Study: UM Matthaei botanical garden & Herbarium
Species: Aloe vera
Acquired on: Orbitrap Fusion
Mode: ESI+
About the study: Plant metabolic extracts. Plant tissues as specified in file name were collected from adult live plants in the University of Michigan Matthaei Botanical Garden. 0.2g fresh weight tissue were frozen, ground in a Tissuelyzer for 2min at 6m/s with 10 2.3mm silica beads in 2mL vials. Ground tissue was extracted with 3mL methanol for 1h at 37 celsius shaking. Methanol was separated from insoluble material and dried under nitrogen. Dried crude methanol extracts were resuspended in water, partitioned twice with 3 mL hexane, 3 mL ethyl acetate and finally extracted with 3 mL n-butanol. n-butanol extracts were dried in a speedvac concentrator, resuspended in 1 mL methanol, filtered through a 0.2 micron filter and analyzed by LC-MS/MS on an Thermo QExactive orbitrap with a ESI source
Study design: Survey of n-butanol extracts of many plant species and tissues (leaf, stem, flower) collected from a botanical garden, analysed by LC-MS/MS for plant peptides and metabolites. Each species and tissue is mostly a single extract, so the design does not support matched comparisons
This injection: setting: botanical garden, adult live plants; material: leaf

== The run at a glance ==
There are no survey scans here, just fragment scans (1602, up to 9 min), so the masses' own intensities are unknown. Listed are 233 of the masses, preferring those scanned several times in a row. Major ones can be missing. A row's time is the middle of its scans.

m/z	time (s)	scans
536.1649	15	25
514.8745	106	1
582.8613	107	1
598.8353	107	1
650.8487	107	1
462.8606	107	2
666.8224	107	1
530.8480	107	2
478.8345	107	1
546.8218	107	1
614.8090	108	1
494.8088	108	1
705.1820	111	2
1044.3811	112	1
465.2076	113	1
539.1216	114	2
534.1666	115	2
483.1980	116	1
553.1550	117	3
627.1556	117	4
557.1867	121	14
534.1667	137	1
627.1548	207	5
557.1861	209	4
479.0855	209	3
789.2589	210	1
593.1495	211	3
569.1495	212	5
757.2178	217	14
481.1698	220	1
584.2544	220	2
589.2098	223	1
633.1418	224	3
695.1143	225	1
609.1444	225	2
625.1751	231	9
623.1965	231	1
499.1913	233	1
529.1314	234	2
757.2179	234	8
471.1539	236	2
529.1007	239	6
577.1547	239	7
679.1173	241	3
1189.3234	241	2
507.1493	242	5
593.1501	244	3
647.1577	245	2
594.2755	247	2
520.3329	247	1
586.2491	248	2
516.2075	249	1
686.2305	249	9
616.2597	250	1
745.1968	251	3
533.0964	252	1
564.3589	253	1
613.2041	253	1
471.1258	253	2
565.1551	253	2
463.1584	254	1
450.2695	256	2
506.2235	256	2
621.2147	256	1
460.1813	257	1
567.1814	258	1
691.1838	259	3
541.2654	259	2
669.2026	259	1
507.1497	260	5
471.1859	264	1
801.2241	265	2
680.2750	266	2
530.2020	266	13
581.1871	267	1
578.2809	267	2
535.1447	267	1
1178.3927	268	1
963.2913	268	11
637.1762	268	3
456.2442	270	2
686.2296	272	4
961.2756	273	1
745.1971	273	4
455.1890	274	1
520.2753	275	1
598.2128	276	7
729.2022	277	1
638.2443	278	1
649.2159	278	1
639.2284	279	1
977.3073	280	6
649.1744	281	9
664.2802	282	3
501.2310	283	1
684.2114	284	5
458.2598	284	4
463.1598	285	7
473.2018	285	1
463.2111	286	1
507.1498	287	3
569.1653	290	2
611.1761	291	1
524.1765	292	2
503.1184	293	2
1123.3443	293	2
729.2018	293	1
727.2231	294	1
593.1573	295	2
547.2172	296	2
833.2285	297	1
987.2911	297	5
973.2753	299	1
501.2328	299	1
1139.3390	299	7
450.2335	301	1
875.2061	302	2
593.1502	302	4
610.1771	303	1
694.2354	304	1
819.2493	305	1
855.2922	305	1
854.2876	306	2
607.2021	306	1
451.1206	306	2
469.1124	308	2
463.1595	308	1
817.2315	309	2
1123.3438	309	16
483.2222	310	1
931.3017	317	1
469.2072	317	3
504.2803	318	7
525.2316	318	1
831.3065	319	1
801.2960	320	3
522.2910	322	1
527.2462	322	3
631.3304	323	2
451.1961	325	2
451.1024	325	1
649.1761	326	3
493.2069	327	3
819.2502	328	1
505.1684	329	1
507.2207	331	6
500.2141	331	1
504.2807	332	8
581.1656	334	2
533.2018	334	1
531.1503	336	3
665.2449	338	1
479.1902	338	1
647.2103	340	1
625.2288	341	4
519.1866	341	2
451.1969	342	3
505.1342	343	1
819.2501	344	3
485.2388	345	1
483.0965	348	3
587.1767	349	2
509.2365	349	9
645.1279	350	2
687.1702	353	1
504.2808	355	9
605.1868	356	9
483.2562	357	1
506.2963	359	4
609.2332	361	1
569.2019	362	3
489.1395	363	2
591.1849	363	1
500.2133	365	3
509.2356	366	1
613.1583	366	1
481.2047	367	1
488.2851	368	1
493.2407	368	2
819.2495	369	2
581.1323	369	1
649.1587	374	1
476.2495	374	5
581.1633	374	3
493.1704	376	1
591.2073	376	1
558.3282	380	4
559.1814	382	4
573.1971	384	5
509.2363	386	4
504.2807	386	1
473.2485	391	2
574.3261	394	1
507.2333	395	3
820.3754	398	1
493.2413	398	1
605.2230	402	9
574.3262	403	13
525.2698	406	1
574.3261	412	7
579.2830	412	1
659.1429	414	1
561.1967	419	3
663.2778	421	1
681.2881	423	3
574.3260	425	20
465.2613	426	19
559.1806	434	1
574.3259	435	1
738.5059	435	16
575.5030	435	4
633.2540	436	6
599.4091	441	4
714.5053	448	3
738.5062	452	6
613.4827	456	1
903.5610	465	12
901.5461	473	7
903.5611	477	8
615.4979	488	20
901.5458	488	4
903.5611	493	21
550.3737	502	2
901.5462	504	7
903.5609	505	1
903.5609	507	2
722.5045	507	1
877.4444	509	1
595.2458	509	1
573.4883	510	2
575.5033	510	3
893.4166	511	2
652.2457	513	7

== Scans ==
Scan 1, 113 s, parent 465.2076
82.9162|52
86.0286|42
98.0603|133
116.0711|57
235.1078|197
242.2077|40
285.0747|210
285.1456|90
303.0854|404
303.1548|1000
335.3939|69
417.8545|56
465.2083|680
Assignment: Tentatively COC1=C(NC(CCC(N)=O)COC2OC(CO)C(O)C(O)C2O)CC(O)(CO)CC1=O or a related isomer (C19H32N2O11, [M+H]+).
Peaks: 98.0603 C5H8NO+; 116.0711 C5H10NO2+; 235.1078 C12H15N2O3+; 285.1456 C13H21N2O5+; 303.0854 C16H15O6+; 303.1548 C13H23N2O6+; 465.2083 C19H33N2O11+ (precursor)
Candidates for C19H32N2O11 [M+H]+, with the chance of each: 38% COC1=C(NC(CCC(N)=O)COC2OC(CO)C(O)C(O)C2O)CC(O)(CO)CC1=O; 18% COC1=C(NC(CCC(N)=O)COC2C(CO)OC(O)C(O)C2O)CC(O)(CO)CC1=O; 3% COC1=C(NC(CO)CCC(N)=O)CC(CO)(OC2C(CO)OC(O)C(O)C2O)CC1=O; 41% other

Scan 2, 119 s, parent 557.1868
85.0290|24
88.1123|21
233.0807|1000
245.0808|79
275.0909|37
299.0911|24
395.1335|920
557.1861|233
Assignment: Likely formula C25H32O14 ([M+H]+, ion C25H33O14+).
Peaks: 233.0807 C13H13O4+; 245.0808 C14H13O4+; 395.1335 C19H23O9+; 557.1861 C25H33O14+ (precursor)

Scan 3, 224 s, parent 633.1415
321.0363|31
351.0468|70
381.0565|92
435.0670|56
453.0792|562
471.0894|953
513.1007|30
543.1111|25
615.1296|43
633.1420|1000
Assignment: Tentatively Lutonarin, O=c1cc(-c2ccc(O)c(O)c2)oc2cc(OC3OC(CO)C(O)C(O)C3O)c(C3OC(CO)C(O)C(O)C3O)c(O)c12 or a related isomer (C27H30O16, [M+Na]+).
Peaks: 351.0468 C17H12NaO7+; 381.0565 C18H14NaO8+; 435.0670 C21H16NaO9+; 453.0792 C21H18NaO10+; 471.0894 C21H20NaO11+; 615.1296 C27H28NaO15+ (H2O lost); 633.1420 C27H30NaO16+ (precursor)
Candidates for C27H30O16 [M+Na]+, with the chance of each: 20% Lutonarin, O=c1cc(-c2ccc(O)c(O)c2)oc2cc(OC3OC(CO)C(O)C(O)C3O)c(C3OC(CO)C(O)C(O)C3O)c(O)c12; 6% Meloside L, O=c1cc(-c2ccc(O)c(O)c2)oc2cc(O)c(C3OC(CO)C(O)C(O)C3OC3OC(CO)C(O)C(O)C3O)c(O)c12; 4% 2''-O-Galactopyranosylorientin, O=c1cc(-c2ccc(O)c(O)c2)oc2c(C3OC(CO)C(O)C(O)C3OC3OC(CO)C(O)C(O)C3O)c(O)cc(O)c12; 70% other

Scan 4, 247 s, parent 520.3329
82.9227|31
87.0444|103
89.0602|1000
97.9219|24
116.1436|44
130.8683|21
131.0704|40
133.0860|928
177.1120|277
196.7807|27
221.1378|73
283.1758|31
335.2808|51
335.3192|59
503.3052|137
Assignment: Neutral formula C22H46O12 ([M+NH4]+); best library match undecaethylene glycol, SMILES OCCOCCOCCOCCOCCOCCOCCOCCOCCOCCOCCO. Isomers are not excluded.
Peaks: 87.0444 C4H7O2+; 89.0602 C4H9O2+ (piece *CCOCCO); 131.0704 C6H11O3+; 133.0860 C6H13O3+ (piece *CCOCCOCCO); 177.1120 C8H17O4+ (piece *CCOCCOCCOCCO); 221.1378 C10H21O5+ (piece *CCOCCOCCOCCOCCO); 503.3052 C22H47O12+ (NH3 lost)

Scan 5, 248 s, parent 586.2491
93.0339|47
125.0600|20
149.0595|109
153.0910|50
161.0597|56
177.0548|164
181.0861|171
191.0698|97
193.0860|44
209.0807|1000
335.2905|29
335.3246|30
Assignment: Tentatively Citrusin B, COc1cc(C(O)C(CO)Oc2c(OC)cc(C=CCO)cc2OC)ccc1OC1OC(CO)C(O)C(O)C1O or a related isomer (C27H36O13, [M+NH4]+).
Peaks: 93.0339 C6H5O+; 149.0595 C9H9O2+; 153.0910 C9H13O2+; 161.0597 C10H9O2+; 177.0548 C10H9O3+; 181.0861 C10H13O3+; 191.0698 C11H11O3+; 193.0860 C11H13O3+; 209.0807 C11H13O4+
Candidates for C27H36O13 [M+NH4]+, with the chance of each: 30% Citrusin B, COc1cc(C(O)C(CO)Oc2c(OC)cc(C=CCO)cc2OC)ccc1OC1OC(CO)C(O)C(O)C1O; 11% Guaiacylglycerol beta-sinapyl ether 7-O-glucoside, COc1cc(C(OC2OC(CO)C(O)C(O)C2O)C(CO)Oc2c(OC)cc(C=CCO)cc2OC)ccc1O; 3% COc1cc(C(O)C(CO)Oc2c(OC)cc(C=CCOC3OC(CO)C(O)C(O)C3O)cc2OC)ccc1O; 56% other

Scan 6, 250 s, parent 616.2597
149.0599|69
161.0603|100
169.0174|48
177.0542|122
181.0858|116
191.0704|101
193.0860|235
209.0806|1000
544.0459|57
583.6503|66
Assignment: Tentatively COc1cc(C=CCO)cc(OC)c1OC(CO)C(O)c1cc(OC)c(OC2OC(CO)C(O)C(O)C2O)c(OC)c1 or a related isomer (C28H38O14, [M+NH4]+).
Peaks: 149.0599 C9H9O2+; 161.0603 C10H9O2+; 177.0542 C10H9O3+; 181.0858 C10H13O3+; 191.0704 C11H11O3+; 193.0860 C11H13O3+; 209.0806 C11H13O4+
Candidates for C28H38O14 [M+NH4]+, with the chance of each: 11% COc1cc(C=CCO)cc(OC)c1OC(CO)C(O)c1cc(OC)c(OC2OC(CO)C(O)C(O)C2O)c(OC)c1; 9% COc1cc(C(O)C(COC2OC(CO)C(O)C(O)C2O)Oc2c(OC)cc(C=CCO)cc2OC)cc(OC)c1O; 4% COc1cc(C(O)C(CO)Oc2c(OC)cc(C=CCOC3OC(CO)C(O)C(O)C3O)cc2OC)cc(OC)c1O; 3% COc1cc(C(O)C(COC2C(O)OC(CO)C(O)C2O)Oc2c(OC)cc(C=CCO)cc2OC)cc(OC)c1O; 73% other

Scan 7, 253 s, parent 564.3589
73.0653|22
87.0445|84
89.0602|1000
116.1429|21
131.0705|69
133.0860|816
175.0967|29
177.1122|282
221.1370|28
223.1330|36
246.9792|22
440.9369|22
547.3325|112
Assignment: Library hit: dodecaethylene glycol; C24H50O13; [M+NH4]+; OCCOCCOCCOCCOCCOCCOCCOCCOCCOCCOCCOCCO.
Peaks: 73.0653 C4H9O+; 87.0445 C4H7O2+; 89.0602 C4H9O2+ (piece *CCOCCO); 131.0705 C6H11O3+; 133.0860 C6H13O3+ (piece *CCOCCOCCO); 175.0967 C8H15O4+; 177.1122 C8H17O4+ (piece *CCOCCOCCOCCO); 547.3325 C24H51O13+ (NH3 lost)

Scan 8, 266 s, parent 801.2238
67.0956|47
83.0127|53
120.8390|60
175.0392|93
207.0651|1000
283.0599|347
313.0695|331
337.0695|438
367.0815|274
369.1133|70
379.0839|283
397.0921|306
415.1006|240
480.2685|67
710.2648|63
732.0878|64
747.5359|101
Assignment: Tentatively 6'''-O-Sinapoylsaponarin, COc1cc(C=CC(=O)OCC2OC(Oc3cc4oc(-c5ccc(O)cc5)cc(=O)c4c(O)c3C3OC(CO)C(O)C(O)C3O)C(O)C(O)C2O)cc(OC)c1O or a related isomer (C38H40O19, [M+H]+).
Peaks: 83.0127 C4H3O2+; 175.0392 C10H7O3+; 207.0651 C11H11O4+; 283.0599 C16H11O5+; 313.0695 C17H13O6+; 337.0695 C19H13O6+; 367.0815 C20H15O7+; 369.1133 C24H17O4+; 397.0921 C21H17O8+; 415.1006 C21H19O9+
Candidates for C38H40O19 [M+H]+, with the chance of each: 21% 6'''-O-Sinapoylsaponarin, COc1cc(C=CC(=O)OCC2OC(Oc3cc4oc(-c5ccc(O)cc5)cc(=O)c4c(O)c3C3OC(CO)C(O)C(O)C3O)C(O)C(O)C2O)cc(OC)c1O; 5% 2''-O-(6-sinapoylglucosyl)isovitexin, COc1cc(C=CC(=O)OCC2OC(OC3C(c4c(O)cc5oc(-c6ccc(O)cc6)cc(=O)c5c4O)OC(CO)C(O)C3O)C(O)C(O)C2O)cc(OC)c1O; 74% other

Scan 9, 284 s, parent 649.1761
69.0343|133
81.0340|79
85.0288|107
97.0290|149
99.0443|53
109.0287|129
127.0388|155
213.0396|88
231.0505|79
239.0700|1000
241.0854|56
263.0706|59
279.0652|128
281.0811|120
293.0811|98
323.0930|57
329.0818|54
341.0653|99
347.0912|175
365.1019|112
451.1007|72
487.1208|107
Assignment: Likely formula C30H32O16 ([M+H]+, ion C30H33O16+).
Peaks: 69.0343 C4H5O+; 81.0340 C5H5O+; 85.0288 C4H5O2+; 97.0290 C5H5O2+; 99.0443 C5H7O2+; 109.0287 C6H5O2+; 127.0388 C6H7O3+; 213.0396 C9H9O6+; 231.0505 C9H11O7+; 239.0700 C15H11O3+; 241.0854 C15H13O3+; 263.0706 C17H11O3+; 279.0652 C17H11O4+; 281.0811 C17H13O4+; 293.0811 C18H13O4+; 323.0930 C19H15O5+; 329.0818 C21H13O4+; 341.0653 C18H13O7+; 347.0912 C21H15O5+; 365.1019 C21H17O6+; 451.1007 C24H19O9+

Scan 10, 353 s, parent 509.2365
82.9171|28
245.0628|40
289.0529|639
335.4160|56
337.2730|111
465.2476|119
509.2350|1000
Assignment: Likely formula C24H38O10 ([M+Na]+, ion C24H38NaO10+).
Peaks: 245.0628 C8H14NaO7+; 289.0529 C9H14NaO9+; 465.2476 C23H38NaO8+ (CO2 lost); 509.2350 C24H38NaO10+ (precursor)

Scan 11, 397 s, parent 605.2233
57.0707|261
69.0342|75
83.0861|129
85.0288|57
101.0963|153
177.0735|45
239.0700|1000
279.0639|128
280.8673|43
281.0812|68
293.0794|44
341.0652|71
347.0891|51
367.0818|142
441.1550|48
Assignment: Likely formula C30H36O13 ([M+H]+, ion C30H37O13+).
Peaks: 57.0707 C4H9+; 69.0342 C4H5O+; 83.0861 C6H11+; 85.0288 C4H5O2+; 101.0963 C6H13O+; 239.0700 C15H11O3+; 281.0812 C17H13O4+; 341.0652 C18H13O7+; 367.0818 C20H15O7+; 441.1550 C24H25O8+

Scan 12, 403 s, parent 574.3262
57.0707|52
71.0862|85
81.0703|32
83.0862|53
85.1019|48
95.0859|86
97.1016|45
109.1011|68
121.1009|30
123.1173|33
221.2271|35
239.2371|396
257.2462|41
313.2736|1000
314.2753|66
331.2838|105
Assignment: A weak lead: SQMG 16:0, C25H48O11S, [M+NH4]+.
Peaks: 57.0707 C4H9+; 71.0862 C5H11+; 83.0862 C6H11+; 85.1019 C6H13+; 95.0859 C7H11+; 97.1016 C7H13+; 109.1011 C8H13+; 239.2371 C16H31O+; 313.2736 C19H37O3+; 331.2838 C19H39O4+

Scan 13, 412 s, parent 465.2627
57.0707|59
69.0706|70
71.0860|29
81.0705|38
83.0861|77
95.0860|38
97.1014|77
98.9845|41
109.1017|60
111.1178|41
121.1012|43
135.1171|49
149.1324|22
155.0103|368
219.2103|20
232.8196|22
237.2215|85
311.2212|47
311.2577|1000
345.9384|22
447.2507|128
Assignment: A weak lead: LPG 16:1, C22H43O9P, [M+H-H2O]+.
Peaks: 57.0707 C4H9+; 69.0706 C5H9+; 83.0861 C6H11+; 97.1014 C7H13+; 98.9845 H4O4P+; 109.1017 C8H13+; 111.1178 C8H15+; 121.1012 C9H13+; 135.1171 C10H15+; 155.0103 C3H8O5P+; 237.2215 C16H29O+; 311.2212 C18H31O4+; 311.2577 C19H35O3+; 447.2507 C22H40O7P+ (H2O lost)

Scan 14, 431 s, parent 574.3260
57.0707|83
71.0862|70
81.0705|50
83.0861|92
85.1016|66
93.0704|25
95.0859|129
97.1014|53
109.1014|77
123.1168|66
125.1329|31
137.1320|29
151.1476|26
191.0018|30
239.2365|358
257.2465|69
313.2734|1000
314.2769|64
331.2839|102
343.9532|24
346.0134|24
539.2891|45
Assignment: A weak lead: SQMG 16:0, C25H48O11S, [M+NH4]+.
Peaks: 57.0707 C4H9+; 71.0862 C5H11+; 81.0705 C6H9+; 83.0861 C6H11+; 85.1016 C6H13+; 95.0859 C7H11+; 97.1014 C7H13+; 109.1014 C8H13+; 123.1168 C9H15+; 239.2365 C16H31O+; 257.2465 C16H33O2+; 313.2734 C19H37O3+; 331.2839 C19H39O4+; 539.2891 C25H47O10S+ (H2O + NH3 lost)

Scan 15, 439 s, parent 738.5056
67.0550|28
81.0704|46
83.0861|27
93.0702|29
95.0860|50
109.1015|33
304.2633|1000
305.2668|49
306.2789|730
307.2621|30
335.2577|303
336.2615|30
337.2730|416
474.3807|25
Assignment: Likely formula C41H72NO8P ([M+H]+, ion C41H73NO8P+).
Peaks: 81.0704 C6H9+; 95.0860 C7H11+; 304.2633 C20H34NO+; 306.2789 C20H36NO+; 335.2577 C21H35O3+; 337.2730 C21H37O3+

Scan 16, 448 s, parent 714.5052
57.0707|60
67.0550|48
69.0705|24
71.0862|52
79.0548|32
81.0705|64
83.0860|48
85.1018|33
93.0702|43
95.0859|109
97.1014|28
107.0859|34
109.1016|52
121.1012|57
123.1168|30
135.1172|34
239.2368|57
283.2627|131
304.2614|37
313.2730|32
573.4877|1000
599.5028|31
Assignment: Lipid: PE 34:3 (C39H72NO8P, [M+H]+). Sum composition; the individual chains are not resolved.
Peaks: 57.0707 C4H9+; 67.0550 C5H7+; 71.0862 C5H11+; 81.0705 C6H9+; 83.0860 C6H11+; 93.0702 C7H9+; 95.0859 C7H11+; 109.1016 C8H13+; 121.1012 C9H13+; 239.2368 C16H31O+; 283.2627 C18H35O2+; 573.4877 C37H65O4+

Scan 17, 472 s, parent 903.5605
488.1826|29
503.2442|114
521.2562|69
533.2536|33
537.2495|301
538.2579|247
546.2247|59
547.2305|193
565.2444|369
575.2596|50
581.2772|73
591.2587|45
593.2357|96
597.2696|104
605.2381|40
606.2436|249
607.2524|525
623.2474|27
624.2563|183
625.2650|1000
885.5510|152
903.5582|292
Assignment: Tentatively C=Cc1c(C)c2cc3nc(c4c5nc(cc6[nH]c(cc1[nH]2)c(C)c6CC)C(C)=C5C(=O)OC4(O)C(=O)OC)C(CCC(=O)OCC=C(C)CCCC(C)CCCC(C)CCCC(C)C)C3C or a related isomer (C55H74N4O7, [M+H]+). Class: Tetrapyrroles and derivatives.
Peaks: 537.2495 C32H33N4O4+; 546.2247 C30H32N3O7+; 547.2305 C30H33N3O7+•; 565.2444 C33H33N4O5+; 581.2772 C34H37N4O5+; 591.2587 C35H35N4O5+; 597.2696 C34H37N4O6+; 605.2381 C35H33N4O6+; 624.2563 C35H36N4O7+•; 625.2650 C35H37N4O7+; 885.5510 C55H73N4O6+ (H2O lost); 903.5582 C55H75N4O7+ (precursor)

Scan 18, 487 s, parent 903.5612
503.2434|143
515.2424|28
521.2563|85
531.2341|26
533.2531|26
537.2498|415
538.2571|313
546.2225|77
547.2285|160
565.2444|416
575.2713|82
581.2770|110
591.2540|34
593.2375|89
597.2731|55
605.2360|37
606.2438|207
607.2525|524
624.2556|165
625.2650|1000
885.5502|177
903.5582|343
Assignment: Tentatively C=Cc1c(C)c2cc3nc(c4c5nc(cc6[nH]c(cc1[nH]2)c(C)c6CC)C(C)=C5C(=O)OC4(O)C(=O)OC)C(CCC(=O)OCC=C(C)CCCC(C)CCCC(C)CCCC(C)C)C3C or a related isomer (C55H74N4O7, [M+H]+).
Peaks: 537.2498 C32H33N4O4+; 546.2225 C30H32N3O7+; 565.2444 C33H33N4O5+; 581.2770 C34H37N4O5+; 593.2375 C34H33N4O6+; 597.2731 C34H37N4O6+; 607.2525 C35H35N4O6+; 624.2556 C35H36N4O7+•; 625.2650 C35H37N4O7+; 885.5502 C55H73N4O6+ (H2O lost); 903.5582 C55H75N4O7+ (precursor)

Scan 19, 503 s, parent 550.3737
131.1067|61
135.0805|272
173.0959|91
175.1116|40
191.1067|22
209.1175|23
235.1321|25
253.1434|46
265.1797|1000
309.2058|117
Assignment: Tentatively CCCCOCCOCC(O)COc1ccc(C(C)(C)c2ccc(OCC(O)COCCCC)cc2)cc1 (C31H48O7, [M+NH4]+).
Peaks: 131.1067 C7H15O2+; 135.0805 C9H11O+; 173.0959 C12H13O+; 253.1434 C14H21O4+; 265.1797 C16H25O3+; 309.2058 C18H29O4+
Candidates for C31H48O7 [M+NH4]+, with the chance of each: 65% CCCCOCCOCC(O)COc1ccc(C(C)(C)c2ccc(OCC(O)COCCCC)cc2)cc1; 3% CC(C)COCCOCC(O)COc1ccc(C(C)(C)c2ccc(OCC(O)COCC(C)C)cc2)cc1 (in silico); 32% other

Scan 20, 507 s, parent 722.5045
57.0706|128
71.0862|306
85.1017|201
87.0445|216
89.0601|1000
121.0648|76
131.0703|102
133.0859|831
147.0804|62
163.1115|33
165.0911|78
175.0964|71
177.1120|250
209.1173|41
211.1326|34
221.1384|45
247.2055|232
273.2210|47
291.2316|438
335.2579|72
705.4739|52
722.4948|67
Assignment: Tentatively CCCCCCCCCc1ccc(OCCOCCOCCOCCOCCOCCOCCOCCOCCOCCOCCO)cc1 or a related isomer (C37H68O12, [M+NH4]+). Class: Phenol ethers.
Peaks: 57.0706 C4H9+; 71.0862 C5H11+; 85.1017 C6H13+; 87.0445 C4H7O2+; 89.0601 C4H9O2+; 121.0648 C8H9O+; 131.0703 C6H11O3+; 133.0859 C6H13O3+; 147.0804 C10H11O+; 165.0911 C10H13O2+; 175.0964 C8H15O4+; 177.1120 C8H17O4+; 209.1173 C12H17O3+; 221.1384 C10H21O5+; 247.2055 C17H27O+; 273.2210 C19H29O+; 291.2316 C19H31O2+; 335.2579 C21H35O3+
Candidates for C37H68O12 [M+NH4]+, with the chance of each: 37% CCCCCCCCCc1ccc(OCCOCCOCCOCCOCCOCCOCCOCCOCCOCCOCCO)cc1; 11% CCCCCCC(C)(C)c1ccc(OCCOCCOCCOCCOCCOCCOCCOCCOCCOCCOCCO)cc1; 6% CCC(C)CCC(CC)c1ccc(OCCOCCOCCOCCOCCOCCOCCOCCOCCOCCOCCO)cc1; 46% other

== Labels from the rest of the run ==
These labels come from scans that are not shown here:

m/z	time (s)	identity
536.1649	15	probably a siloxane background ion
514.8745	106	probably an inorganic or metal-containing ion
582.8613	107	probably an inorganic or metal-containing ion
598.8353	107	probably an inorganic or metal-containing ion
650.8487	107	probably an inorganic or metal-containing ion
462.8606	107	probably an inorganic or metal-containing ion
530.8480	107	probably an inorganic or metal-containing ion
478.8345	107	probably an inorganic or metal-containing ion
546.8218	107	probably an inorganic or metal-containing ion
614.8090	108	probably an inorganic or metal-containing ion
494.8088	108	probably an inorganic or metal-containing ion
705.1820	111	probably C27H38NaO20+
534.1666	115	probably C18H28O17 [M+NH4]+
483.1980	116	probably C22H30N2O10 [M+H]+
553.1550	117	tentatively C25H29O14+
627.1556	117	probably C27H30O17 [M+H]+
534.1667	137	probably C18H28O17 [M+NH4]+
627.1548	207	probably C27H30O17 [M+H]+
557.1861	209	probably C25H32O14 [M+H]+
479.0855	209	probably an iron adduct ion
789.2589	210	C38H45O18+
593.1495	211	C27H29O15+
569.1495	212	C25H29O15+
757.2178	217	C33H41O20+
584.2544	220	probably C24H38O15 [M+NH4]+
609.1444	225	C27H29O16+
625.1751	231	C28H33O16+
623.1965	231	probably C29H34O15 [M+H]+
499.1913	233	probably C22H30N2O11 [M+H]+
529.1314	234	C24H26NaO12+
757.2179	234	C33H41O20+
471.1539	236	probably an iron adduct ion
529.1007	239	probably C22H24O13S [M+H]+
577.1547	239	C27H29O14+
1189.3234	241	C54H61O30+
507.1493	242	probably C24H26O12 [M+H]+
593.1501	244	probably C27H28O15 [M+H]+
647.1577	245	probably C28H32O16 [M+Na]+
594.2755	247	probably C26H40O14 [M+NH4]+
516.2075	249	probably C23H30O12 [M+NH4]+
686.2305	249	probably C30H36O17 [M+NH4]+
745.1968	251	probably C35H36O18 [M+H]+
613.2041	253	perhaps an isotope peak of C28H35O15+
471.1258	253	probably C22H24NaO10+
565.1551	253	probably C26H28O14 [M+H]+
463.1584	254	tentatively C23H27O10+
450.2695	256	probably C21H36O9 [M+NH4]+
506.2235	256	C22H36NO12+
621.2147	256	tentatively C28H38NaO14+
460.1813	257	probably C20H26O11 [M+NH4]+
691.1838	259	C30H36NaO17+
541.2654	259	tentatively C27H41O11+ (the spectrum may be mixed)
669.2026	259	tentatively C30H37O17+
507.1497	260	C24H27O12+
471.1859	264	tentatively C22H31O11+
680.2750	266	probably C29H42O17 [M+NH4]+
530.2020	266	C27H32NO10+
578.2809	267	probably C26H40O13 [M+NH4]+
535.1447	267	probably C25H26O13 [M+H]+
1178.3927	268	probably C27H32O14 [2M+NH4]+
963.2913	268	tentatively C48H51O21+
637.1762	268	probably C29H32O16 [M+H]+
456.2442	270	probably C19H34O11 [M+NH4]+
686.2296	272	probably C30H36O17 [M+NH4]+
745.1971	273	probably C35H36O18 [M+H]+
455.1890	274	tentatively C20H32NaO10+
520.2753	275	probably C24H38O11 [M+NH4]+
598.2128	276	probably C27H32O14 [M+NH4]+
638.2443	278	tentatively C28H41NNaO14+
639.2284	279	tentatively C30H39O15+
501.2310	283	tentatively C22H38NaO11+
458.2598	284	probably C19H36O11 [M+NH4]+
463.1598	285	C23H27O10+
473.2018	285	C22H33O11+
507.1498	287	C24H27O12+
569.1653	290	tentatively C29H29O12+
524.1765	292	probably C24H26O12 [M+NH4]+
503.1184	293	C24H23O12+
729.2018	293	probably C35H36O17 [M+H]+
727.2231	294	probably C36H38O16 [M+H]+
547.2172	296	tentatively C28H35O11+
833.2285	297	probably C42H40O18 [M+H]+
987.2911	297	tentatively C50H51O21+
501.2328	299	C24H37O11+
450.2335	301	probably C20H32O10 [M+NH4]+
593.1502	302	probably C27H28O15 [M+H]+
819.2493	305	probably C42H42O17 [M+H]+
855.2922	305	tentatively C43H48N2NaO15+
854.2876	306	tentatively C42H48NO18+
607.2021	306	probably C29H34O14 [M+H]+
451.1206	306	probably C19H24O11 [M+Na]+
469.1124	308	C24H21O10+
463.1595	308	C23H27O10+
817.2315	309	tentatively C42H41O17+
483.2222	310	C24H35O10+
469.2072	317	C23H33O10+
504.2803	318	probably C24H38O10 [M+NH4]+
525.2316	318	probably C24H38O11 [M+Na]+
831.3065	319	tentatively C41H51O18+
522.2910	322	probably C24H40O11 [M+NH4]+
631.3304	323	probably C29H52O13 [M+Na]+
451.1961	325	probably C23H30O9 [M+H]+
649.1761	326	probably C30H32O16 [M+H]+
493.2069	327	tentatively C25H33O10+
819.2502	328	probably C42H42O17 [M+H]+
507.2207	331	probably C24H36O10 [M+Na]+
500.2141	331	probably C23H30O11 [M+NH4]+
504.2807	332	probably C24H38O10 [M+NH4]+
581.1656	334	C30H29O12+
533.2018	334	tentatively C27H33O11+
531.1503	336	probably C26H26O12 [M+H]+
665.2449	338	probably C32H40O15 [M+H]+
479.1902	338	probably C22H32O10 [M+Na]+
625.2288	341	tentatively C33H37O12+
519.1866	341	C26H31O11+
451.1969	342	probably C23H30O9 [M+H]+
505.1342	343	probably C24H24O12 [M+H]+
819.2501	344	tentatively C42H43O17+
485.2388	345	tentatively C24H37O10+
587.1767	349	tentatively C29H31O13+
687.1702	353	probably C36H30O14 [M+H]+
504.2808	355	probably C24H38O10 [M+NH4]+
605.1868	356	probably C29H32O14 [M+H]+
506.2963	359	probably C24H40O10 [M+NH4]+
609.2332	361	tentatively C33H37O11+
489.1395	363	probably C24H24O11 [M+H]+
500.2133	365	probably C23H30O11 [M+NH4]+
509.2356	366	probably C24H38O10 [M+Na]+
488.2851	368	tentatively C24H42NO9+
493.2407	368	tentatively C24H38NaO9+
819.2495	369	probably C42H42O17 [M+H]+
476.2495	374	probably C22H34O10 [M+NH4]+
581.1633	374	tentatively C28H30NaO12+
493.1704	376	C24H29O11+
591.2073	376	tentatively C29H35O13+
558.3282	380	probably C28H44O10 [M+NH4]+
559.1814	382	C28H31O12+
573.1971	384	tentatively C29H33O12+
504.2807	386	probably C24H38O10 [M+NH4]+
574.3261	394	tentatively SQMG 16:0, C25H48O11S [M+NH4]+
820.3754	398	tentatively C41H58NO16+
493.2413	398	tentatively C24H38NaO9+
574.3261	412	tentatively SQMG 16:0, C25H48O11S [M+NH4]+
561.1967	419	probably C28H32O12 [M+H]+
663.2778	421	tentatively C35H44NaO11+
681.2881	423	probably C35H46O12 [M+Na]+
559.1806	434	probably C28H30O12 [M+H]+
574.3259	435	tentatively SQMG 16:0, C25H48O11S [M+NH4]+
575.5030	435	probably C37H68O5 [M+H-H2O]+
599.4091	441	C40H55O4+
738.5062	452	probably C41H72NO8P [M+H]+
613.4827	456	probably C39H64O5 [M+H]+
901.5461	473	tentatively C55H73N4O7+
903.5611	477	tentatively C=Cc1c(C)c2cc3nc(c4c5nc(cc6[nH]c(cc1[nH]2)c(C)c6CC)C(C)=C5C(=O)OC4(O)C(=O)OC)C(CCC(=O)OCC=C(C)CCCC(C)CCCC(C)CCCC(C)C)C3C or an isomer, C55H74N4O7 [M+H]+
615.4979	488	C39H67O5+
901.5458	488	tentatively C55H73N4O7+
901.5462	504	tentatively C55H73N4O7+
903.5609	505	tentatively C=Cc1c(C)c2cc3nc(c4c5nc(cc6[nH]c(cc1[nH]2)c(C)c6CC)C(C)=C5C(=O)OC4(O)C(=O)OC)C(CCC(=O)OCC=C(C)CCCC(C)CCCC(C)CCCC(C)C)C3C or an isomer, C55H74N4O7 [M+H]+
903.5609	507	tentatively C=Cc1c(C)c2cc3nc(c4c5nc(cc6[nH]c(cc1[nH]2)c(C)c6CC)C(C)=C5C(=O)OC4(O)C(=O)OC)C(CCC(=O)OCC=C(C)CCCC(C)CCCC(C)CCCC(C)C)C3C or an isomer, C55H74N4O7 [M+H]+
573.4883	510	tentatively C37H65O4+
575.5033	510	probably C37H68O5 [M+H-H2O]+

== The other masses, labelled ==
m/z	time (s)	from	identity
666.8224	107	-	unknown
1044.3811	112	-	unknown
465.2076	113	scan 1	tentatively COC1=C(NC(CCC(N)=O)COC2OC(CO)C(O)C(O)C2O)CC(O)(CO)CC1=O or an isomer, C19H32N2O11 [M+H]+
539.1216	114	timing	probably [M+Na]+ of the molecule that gives 534.1666 (C18H28O17)
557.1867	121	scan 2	probably C25H32O14 [M+H]+
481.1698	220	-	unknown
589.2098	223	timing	probably [M+Na]+ of the molecule that gives 584.2544 (C24H38O15)
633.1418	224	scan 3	tentatively Lutonarin or an isomer, C27H30O16 [M+Na]+
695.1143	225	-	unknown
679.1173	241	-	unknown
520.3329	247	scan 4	putatively undecaethylene glycol, C22H46O12 [M+NH4]+, usually a lab contaminant
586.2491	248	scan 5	tentatively Citrusin B or an isomer, C27H36O13 [M+NH4]+
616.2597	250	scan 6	tentatively COc1cc(C=CCO)cc(OC)c1OC(CO)C(O)c1cc(OC)c(OC2OC(CO)C(O)C(O)C2O)c(OC)c1 or an isomer, C28H38O14 [M+NH4]+
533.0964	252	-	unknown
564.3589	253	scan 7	putatively dodecaethylene glycol, C24H50O13 [M+NH4]+, usually a lab contaminant
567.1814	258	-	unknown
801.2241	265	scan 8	tentatively 6'''-O-Sinapoylsaponarin or an isomer, C38H40O19 [M+H]+
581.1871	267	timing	probably [M+H]+ of the molecule that gives 1178.3927 (C27H32O14)
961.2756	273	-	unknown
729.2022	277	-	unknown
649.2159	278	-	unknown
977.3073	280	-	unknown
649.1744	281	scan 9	probably C30H32O16 [M+H]+
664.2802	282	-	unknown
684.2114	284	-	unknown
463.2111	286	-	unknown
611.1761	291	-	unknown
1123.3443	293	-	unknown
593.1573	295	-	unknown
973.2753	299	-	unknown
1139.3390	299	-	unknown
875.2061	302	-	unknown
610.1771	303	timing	probably [M+NH4]+ of the molecule that gives 593.1502 (C27H28O15)
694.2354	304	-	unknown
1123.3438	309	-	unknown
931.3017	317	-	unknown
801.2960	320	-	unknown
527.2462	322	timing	probably [M+Na]+ of the molecule that gives 522.2910 (C24H40O11)
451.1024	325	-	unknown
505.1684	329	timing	probably [M+Na]+ of the molecule that gives 500.2141 (C23H30O11)
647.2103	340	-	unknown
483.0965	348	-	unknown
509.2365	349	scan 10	probably C24H38O10 [M+Na]+
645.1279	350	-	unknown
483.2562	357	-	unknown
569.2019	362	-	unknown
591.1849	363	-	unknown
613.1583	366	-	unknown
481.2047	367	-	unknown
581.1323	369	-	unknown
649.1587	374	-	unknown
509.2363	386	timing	probably [M+Na]+ of the molecule that gives 504.2807 (C24H38O10)
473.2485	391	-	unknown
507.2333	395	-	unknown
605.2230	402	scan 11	probably C30H36O13 [M+H]+
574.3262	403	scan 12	tentatively SQMG 16:0, C25H48O11S [M+NH4]+
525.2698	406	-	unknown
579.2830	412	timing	probably [M+Na]+ of the molecule that gives 574.3261 (tentatively SQMG 16:0)
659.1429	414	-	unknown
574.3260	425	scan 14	tentatively SQMG 16:0, C25H48O11S [M+NH4]+
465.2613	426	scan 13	tentatively LPG 16:1, C22H43O9P [M+H-H2O]+
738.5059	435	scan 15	probably C41H72NO8P [M+H]+
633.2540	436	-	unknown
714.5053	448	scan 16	PE 34:3, C39H72NO8P [M+H]+
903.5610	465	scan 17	tentatively C=Cc1c(C)c2cc3nc(c4c5nc(cc6[nH]c(cc1[nH]2)c(C)c6CC)C(C)=C5C(=O)OC4(O)C(=O)OC)C(CCC(=O)OCC=C(C)CCCC(C)CCCC(C)CCCC(C)C)C3C or an isomer, C55H74N4O7 [M+H]+
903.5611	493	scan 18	tentatively C=Cc1c(C)c2cc3nc(c4c5nc(cc6[nH]c(cc1[nH]2)c(C)c6CC)C(C)=C5C(=O)OC4(O)C(=O)OC)C(CCC(=O)OCC=C(C)CCCC(C)CCCC(C)CCCC(C)C)C3C or an isomer, C55H74N4O7 [M+H]+
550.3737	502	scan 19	tentatively CCCCOCCOCC(O)COc1ccc(C(C)(C)c2ccc(OCC(O)COCCCC)cc2)cc1, C31H48O7 [M+NH4]+, usually a lab contaminant
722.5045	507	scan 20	tentatively CCCCCCCCCc1ccc(OCCOCCOCCOCCOCCOCCOCCOCCOCCOCCOCCO)cc1 or an isomer, C37H68O12 [M+NH4]+, usually a lab contaminant
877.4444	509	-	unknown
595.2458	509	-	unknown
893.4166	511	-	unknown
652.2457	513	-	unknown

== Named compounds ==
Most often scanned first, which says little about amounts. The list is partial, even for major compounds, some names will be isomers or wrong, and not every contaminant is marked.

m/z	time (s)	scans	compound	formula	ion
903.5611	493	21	tentatively C=Cc1c(C)c2cc3nc(c4c5nc(cc6[nH]c(cc1[nH]2)c(C)c6CC)C(C)=C5C(=O)OC4(O)C(=O)OC)C(CCC(=O)OCC=C(C)CCCC(C)CCCC(C)CCCC(C)C)C3C or an isomer	C55H74N4O7	[M+H]+
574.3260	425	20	tentatively SQMG 16:0	C25H48O11S	[M+NH4]+
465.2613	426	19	tentatively LPG 16:1	C22H43O9P	[M+H-H2O]+
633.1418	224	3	tentatively Lutonarin or an isomer	C27H30O16	[M+Na]+
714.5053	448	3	PE 34:3	C39H72NO8P	[M+H]+
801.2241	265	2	tentatively 6'''-O-Sinapoylsaponarin or an isomer	C38H40O19	[M+H]+
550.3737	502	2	tentatively CCCCOCCOCC(O)COc1ccc(C(C)(C)c2ccc(OCC(O)COCCCC)cc2)cc1, usually a lab contaminant	C31H48O7	[M+NH4]+
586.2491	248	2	tentatively Citrusin B or an isomer	C27H36O13	[M+NH4]+
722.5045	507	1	tentatively CCCCCCCCCc1ccc(OCCOCCOCCOCCOCCOCCOCCOCCOCCOCCOCCO)cc1 or an isomer, usually a lab contaminant	C37H68O12	[M+NH4]+
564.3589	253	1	putatively dodecaethylene glycol, usually a lab contaminant	C24H50O13	[M+NH4]+
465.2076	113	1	tentatively COC1=C(NC(CCC(N)=O)COC2OC(CO)C(O)C(O)C2O)CC(O)(CO)CC1=O or an isomer	C19H32N2O11	[M+H]+
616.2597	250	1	tentatively COc1cc(C=CCO)cc(OC)c1OC(CO)C(O)c1cc(OC)c(OC2OC(CO)C(O)C(O)C2O)c(OC)c1 or an isomer	C28H38O14	[M+NH4]+
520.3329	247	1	putatively undecaethylene glycol, usually a lab contaminant	C22H46O12	[M+NH4]+